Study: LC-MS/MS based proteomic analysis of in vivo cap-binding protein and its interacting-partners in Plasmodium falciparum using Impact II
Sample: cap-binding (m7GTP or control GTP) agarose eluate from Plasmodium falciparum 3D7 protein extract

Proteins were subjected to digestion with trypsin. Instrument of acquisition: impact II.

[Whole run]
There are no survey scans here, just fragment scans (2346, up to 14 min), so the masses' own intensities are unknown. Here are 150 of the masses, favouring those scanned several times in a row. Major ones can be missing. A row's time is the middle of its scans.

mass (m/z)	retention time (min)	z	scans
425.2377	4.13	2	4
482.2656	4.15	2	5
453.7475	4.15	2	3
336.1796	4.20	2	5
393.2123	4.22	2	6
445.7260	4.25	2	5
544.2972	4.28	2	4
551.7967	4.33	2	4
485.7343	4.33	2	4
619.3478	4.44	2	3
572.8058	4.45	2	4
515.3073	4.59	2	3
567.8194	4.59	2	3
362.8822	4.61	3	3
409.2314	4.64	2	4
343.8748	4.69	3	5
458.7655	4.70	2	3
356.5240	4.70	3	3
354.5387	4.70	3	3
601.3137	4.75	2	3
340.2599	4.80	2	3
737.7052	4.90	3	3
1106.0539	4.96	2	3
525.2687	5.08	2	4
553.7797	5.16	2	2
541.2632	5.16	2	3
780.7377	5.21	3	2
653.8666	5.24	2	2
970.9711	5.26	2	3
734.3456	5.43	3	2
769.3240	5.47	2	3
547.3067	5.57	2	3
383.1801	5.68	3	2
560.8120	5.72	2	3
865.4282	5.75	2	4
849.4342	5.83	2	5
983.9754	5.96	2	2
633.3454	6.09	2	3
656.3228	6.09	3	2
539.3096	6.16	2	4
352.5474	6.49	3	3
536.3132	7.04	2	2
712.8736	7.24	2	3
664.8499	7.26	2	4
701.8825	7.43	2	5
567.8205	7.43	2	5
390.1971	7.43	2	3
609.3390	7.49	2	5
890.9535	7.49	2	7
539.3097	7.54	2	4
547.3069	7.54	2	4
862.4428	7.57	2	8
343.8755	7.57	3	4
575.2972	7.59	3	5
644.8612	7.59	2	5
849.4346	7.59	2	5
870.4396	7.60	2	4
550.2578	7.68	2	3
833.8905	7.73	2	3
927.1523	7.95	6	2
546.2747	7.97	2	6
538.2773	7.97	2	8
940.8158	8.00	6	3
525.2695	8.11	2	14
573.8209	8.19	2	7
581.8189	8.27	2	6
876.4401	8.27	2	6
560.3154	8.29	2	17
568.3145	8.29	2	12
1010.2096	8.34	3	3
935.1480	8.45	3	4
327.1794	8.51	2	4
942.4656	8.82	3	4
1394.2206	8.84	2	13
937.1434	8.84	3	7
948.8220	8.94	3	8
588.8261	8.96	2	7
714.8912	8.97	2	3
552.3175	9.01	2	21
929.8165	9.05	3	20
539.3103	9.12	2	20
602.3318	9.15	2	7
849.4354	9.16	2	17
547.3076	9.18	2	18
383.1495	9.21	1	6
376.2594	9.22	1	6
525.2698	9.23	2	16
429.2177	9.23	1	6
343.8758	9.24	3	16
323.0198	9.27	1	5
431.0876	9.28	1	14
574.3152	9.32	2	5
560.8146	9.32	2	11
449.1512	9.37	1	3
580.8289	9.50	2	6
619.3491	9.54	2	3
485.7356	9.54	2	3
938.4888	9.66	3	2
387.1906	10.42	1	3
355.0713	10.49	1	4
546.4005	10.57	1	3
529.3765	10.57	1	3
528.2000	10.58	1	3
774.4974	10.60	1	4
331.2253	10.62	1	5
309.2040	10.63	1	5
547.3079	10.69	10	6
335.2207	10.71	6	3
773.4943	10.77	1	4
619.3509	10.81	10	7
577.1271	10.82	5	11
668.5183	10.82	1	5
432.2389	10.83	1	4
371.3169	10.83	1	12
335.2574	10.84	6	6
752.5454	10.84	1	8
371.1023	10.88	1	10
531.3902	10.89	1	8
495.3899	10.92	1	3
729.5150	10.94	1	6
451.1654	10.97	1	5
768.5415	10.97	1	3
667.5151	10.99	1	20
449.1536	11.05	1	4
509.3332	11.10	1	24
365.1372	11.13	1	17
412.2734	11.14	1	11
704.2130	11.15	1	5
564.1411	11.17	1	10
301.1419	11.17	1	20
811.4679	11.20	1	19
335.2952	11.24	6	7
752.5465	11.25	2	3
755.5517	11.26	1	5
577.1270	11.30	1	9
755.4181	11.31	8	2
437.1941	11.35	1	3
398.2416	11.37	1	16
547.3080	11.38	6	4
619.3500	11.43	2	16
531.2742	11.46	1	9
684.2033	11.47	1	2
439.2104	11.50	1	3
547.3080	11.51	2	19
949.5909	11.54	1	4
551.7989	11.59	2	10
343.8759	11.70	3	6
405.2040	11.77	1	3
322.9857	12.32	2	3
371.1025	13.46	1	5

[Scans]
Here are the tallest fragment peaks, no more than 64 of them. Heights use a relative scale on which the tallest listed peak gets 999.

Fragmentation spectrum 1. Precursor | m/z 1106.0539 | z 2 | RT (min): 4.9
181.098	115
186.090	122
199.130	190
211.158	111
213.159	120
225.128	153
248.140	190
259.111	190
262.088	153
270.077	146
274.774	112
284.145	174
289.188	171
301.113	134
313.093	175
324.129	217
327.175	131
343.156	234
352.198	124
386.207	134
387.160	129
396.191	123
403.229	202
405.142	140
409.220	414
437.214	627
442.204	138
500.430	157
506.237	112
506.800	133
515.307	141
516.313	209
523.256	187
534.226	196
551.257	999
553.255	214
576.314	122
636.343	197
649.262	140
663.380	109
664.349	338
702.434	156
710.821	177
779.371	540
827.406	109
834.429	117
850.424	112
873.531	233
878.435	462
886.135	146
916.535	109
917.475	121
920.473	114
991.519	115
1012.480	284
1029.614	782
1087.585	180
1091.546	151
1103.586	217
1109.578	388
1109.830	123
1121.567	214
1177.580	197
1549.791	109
Interpreted peaks: [(289.19, "y3 +AAK"), (403.23, "y4 +N"), (516.31, "y5 +I"), (663.38, "y6 +F"), (920.47, "y8 +EQ"), (1091.55, "y10 +GN"), (437.21, "b4"), (551.26, "b5 +N"), (779.37, "b7 +ID"), (878.44, "b8 +V"), (991.52, "b9 +L"), (1177.58, "b11 +EG"), (386.21, "y4-NH3"), (1012.48, "y18-NH3²⁺"), (534.23, "b5-NH3"), (409.22, "a4"), (301.11, "internal EGN"), (324.13, "internal GEH")]
Proposed sequence: LGEHNIDVLEGNEQFINAAK (prob. 0.99)
Protein: Trypsin (P00761, Sus scrofa), a common contaminant

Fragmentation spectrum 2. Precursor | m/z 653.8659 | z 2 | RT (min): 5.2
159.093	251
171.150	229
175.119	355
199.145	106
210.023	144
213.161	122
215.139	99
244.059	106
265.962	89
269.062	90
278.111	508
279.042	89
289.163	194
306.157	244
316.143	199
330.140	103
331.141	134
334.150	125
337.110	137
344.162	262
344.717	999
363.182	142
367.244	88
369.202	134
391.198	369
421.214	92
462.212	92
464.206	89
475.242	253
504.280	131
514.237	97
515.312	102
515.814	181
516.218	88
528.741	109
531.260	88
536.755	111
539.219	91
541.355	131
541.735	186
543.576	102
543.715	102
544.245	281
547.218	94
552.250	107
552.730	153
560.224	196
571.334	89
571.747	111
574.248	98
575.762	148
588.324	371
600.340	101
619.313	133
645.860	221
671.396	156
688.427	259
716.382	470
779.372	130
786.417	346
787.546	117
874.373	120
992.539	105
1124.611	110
Interpreted peaks: [(175.12, "y1 +R"), (541.36, "y4 +PLR"), (688.43, "y5 +F"), (344.72, "y5²⁺"), (515.31, "y8²⁺ +LID"), (278.11, "b2 +YN"), (391.20, "b3 +L"), (504.28, "b4 +I"), (619.31, "b5 +D"), (671.40, "y5-NH3"), (786.42, "y6-NH3"), (367.24, "internal PLR")]
Proposed sequence: YNLIDFPLRR (prob. 0.98)
Protein: GTP:AMP phosphotransferase (GAK, Q8I1T1)

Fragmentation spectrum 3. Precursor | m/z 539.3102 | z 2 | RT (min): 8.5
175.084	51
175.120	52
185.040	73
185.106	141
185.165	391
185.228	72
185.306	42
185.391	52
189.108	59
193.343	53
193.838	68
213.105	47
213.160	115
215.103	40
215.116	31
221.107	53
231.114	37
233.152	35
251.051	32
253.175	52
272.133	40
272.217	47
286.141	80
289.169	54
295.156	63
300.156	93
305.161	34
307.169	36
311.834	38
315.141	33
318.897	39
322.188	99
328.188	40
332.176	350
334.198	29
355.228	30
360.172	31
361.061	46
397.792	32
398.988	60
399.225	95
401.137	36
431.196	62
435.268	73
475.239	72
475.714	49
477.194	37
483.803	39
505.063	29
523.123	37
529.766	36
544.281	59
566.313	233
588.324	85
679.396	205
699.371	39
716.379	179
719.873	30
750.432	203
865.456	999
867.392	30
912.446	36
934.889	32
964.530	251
Interpreted peaks: [(175.12, "y1 +R"), (322.19, "y2 +F"), (435.27, "y3 +I"), (566.31, "y4 +M"), (679.40, "y5 +L"), (750.43, "y6 +A"), (865.46, "y7 +D"), (964.53, "y8 +V"), (213.16, "b2 +IV"), (328.19, "b3 +D"), (399.23, "b4 +A"), (305.16, "y2-NH3"), (185.17, "a2"), (215.10, "internal VD"), (286.14, "internal VDA"), (300.16, "internal DAL"), (431.20, "internal DALM")]
Proposed sequence: IVDALMIFR (prob. 0.99)
Protein: Eukaryotic translation initiation factor 4E (PF3D7_0315100, O97266)

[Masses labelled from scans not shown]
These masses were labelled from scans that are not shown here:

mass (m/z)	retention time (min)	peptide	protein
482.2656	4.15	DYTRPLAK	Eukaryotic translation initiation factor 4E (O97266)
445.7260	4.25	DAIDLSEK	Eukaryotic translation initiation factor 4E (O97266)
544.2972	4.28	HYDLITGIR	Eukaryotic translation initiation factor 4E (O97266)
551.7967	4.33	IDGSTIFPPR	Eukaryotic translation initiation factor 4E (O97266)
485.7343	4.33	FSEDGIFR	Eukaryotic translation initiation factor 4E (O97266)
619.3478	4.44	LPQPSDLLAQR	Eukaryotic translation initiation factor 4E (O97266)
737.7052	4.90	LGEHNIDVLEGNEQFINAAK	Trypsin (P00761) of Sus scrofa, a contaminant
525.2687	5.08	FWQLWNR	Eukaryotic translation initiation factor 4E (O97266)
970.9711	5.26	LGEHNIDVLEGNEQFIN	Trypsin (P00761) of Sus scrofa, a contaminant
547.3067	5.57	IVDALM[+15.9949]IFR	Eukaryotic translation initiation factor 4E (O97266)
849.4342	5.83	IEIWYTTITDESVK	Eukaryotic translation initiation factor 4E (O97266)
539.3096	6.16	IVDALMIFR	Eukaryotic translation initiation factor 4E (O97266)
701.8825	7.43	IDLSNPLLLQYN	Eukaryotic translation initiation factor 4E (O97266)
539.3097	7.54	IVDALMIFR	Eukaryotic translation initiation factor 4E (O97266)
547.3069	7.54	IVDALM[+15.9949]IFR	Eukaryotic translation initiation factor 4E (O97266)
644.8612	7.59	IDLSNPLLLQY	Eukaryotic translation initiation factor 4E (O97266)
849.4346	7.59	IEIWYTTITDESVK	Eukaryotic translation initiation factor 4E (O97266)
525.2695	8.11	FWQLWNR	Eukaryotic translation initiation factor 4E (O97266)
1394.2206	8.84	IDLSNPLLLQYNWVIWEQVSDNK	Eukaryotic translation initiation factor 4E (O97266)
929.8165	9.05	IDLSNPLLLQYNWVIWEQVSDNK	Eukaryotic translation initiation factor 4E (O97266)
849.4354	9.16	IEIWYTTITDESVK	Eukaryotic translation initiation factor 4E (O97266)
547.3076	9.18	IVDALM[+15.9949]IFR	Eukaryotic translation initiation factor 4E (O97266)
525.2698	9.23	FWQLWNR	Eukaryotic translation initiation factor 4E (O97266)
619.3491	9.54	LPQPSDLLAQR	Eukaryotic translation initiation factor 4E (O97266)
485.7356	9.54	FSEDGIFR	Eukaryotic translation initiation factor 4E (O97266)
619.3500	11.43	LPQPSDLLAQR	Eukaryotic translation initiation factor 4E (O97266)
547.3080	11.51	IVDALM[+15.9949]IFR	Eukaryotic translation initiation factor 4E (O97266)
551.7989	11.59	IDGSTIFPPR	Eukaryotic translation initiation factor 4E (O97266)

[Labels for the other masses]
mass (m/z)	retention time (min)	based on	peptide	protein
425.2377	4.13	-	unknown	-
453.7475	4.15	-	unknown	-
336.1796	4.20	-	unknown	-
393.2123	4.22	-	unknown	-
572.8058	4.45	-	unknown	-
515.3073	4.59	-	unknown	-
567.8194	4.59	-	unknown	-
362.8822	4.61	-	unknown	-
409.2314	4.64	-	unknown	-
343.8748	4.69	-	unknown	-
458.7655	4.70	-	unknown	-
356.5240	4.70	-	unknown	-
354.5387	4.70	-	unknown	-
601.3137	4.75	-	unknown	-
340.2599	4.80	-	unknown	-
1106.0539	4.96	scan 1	LGEHNIDVLEGNEQFINAAK	Trypsin (P00761) of Sus scrofa, a contaminant
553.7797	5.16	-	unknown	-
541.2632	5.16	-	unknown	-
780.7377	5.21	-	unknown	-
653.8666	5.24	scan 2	YNLIDFPLRR	GAK
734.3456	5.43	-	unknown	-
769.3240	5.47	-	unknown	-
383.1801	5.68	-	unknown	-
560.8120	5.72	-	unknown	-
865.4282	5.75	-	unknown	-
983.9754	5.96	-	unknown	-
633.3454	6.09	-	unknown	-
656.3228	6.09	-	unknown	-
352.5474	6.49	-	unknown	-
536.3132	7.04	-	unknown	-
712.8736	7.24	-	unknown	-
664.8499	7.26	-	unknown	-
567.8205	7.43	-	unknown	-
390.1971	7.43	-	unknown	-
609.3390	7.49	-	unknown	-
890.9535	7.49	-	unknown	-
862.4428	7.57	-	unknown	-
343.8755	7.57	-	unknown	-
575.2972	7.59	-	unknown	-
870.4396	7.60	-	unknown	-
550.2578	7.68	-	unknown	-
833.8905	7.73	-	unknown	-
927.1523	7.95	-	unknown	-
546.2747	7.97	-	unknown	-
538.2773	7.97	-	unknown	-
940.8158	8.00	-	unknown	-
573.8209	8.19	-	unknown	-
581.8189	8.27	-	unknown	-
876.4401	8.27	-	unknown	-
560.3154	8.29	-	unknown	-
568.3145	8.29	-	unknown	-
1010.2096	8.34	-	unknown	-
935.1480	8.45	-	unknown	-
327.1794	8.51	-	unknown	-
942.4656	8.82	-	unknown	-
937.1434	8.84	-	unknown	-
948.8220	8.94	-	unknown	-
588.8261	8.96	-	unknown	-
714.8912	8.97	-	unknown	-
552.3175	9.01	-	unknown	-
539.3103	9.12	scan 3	IVDALMIFR	Eukaryotic translation initiation factor 4E (O97266)
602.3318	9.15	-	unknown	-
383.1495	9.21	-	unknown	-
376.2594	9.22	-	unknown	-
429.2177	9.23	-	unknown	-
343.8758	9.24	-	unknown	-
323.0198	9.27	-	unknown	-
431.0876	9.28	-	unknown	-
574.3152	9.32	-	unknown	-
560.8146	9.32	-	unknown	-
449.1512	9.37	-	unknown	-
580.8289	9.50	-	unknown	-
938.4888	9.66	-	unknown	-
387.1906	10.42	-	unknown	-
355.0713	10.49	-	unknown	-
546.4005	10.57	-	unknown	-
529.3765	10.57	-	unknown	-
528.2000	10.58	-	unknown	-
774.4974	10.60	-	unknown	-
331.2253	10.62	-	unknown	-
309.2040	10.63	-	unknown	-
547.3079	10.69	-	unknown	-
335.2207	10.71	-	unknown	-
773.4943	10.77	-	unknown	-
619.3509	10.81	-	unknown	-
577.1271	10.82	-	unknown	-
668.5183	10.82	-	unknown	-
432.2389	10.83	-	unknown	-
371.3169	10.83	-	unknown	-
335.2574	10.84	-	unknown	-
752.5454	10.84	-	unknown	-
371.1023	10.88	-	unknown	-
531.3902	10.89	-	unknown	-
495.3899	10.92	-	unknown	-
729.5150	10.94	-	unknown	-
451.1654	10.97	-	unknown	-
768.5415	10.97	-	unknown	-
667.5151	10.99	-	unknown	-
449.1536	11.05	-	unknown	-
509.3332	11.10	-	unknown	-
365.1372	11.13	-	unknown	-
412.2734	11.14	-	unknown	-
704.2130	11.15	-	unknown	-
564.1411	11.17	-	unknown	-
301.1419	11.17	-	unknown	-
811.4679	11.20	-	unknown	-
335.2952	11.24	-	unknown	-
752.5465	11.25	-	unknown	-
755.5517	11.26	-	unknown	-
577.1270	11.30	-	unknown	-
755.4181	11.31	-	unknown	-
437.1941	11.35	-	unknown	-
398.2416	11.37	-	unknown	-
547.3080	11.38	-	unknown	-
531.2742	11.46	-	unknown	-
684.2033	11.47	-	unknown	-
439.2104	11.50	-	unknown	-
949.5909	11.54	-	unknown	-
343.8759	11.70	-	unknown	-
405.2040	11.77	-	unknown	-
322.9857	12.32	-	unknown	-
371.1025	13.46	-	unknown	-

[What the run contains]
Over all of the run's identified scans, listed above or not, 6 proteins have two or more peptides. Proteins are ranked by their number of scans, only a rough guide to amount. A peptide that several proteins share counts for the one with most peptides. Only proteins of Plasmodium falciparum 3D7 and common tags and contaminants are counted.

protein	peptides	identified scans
Eukaryotic translation initiation factor 4E (PF3D7_0315100, O97266)	25	264
GTP:AMP phosphotransferase (GAK, Q8I1T1)	7	18
Trypsin (P00761, Sus scrofa), a common contaminant	5	15
Uncharacterized protein (PF3D7_0323800, O97306)	2	7
40S ribosomal protein S3 (PF3D7_1465900, Q8IKH8)	2	3
Nuclear cap-binding protein subunit 2 (PF3D7_0415500, Q8I1T2)	2	2